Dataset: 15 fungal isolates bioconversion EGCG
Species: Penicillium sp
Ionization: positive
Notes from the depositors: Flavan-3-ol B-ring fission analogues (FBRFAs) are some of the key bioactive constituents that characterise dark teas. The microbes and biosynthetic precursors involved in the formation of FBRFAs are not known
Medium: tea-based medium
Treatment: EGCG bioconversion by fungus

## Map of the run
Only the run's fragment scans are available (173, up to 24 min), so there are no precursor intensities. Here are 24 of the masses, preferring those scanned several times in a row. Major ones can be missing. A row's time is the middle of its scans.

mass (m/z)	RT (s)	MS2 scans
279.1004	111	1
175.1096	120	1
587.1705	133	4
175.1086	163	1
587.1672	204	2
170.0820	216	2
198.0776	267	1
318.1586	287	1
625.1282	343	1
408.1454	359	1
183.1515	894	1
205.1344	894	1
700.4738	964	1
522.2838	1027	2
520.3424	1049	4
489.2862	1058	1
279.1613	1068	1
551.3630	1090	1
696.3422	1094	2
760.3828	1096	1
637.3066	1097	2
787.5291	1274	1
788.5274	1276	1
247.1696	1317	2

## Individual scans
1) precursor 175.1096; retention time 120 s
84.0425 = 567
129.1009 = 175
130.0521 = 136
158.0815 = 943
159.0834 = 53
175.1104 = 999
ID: Theanine, C7H14N2O3, [M+H]+, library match (level 2). SMILES CCNC(=O)CCC(N)C(=O)O The spectrum does not separate it from N-Alpha-Acetyl-Ornithine (CC(=O)NC(CCCN)C(=O)O). (Organic acids and derivatives / Carboxylic acids and derivatives).
Fragment ions: m/z 158.0815 C7H12NO3+ (NH3 lost); m/z 129.1009 C6H13N2O+ (CH2O2 lost)

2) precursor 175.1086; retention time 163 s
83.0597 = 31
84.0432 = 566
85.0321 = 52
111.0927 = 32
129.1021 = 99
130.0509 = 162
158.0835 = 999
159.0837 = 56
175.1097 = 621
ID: [M+H]+, C7H14N2O3, CCNC(=O)CCC(N)C(=O)O, Theanine [level 2] The spectrum does not separate it from N-Alpha-Acetyl-Ornithine (CC(=O)NC(CCCN)C(=O)O). Belongs to Carboxylic acids and derivatives.
Fragment ions: m/z 175.1097 C7H15N2O3+ (precursor); m/z 130.0509 C5H8NO3+ (C2H7N lost); m/z 129.1021 C6H13N2O+ (CH2O2 lost); m/z 84.0432 C4H6NO+ (C3H9NO2 lost)

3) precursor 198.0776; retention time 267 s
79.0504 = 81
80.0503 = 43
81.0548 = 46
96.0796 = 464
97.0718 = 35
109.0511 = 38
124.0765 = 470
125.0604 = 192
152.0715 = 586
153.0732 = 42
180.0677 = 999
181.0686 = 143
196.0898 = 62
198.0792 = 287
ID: Likely formula C9H11NO4 ([M+H]+, ion C9H12NO4+). Estimated probability 0.83.
Fragment ions: m/z 152.0715 C8H10NO2+ (CH2O2 lost); m/z 125.0604 C7H9O2+ (C2H3NO2 lost); m/z 124.0765 C7H10NO+ (C2H2O3 lost); m/z 96.0796 C6H10N+ (C3H2O4 lost); m/z 80.0503 C5H6N+ (C4H6O4 lost)

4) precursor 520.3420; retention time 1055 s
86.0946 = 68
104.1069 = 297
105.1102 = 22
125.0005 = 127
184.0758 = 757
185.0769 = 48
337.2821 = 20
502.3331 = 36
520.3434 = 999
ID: [M+H]+ of LPC 18:2, C26H50NO7P (rule-based lipid annotation). The chain is known only by its carbons and double bonds.
Fragment ions: m/z 520.3434 C26H51NO7P+ (precursor); m/z 502.3331 C26H49NO6P+ (H2O lost); m/z 184.0758 C12H10NO+; m/z 125.0005 C2H6O4P+; m/z 104.1069 C5H14NO+

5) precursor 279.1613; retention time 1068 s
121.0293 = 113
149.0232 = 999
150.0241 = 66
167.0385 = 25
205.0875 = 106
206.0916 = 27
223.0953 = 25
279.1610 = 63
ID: Tentatively Dibutyl phthalate, CCCCOC(=O)c1ccccc1C(=O)OCCCC or a related isomer (C16H22O4, [M+H]+). Estimated probability 0.52. Class: Benzene and substituted derivatives.
Fragment ions: m/z 279.1610 C16H23O4+ (precursor); m/z 205.0875 C12H13O3+ (C4H10O lost); m/z 149.0232 C8H5O3+ (C8H18O lost); m/z 121.0293 C7H5O2+ (C9H18O2 lost)

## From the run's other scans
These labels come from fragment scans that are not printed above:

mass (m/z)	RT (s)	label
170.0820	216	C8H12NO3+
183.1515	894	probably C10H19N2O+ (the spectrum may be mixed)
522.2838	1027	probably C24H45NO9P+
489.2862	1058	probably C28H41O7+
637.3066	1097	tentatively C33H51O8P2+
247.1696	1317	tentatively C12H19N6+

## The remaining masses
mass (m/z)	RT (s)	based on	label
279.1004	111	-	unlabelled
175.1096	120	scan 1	putatively Theanine or an isomer, C7H14N2O3 [M+H]+
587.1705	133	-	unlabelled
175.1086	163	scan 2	putatively Theanine or an isomer, C7H14N2O3 [M+H]+
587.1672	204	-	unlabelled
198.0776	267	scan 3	probably C9H11NO4 [M+H]+
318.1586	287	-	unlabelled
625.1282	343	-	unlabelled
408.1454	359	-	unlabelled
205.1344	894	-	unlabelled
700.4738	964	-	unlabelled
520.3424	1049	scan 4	LPC 18:2, C26H50NO7P [M+H]+
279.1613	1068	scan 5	tentatively Dibutyl phthalate or an isomer, C16H22O4 [M+H]+, usually a lab contaminant
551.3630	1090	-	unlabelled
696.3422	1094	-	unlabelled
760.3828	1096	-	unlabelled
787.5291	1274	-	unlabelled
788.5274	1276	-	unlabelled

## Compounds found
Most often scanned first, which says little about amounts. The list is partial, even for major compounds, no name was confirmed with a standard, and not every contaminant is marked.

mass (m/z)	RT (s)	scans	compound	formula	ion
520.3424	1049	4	LPC 18:2	C26H50NO7P	[M+H]+
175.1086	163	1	putatively Theanine or an isomer	C7H14N2O3	[M+H]+
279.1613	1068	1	tentatively Dibutyl phthalate or an isomer, usually a lab contaminant	C16H22O4	[M+H]+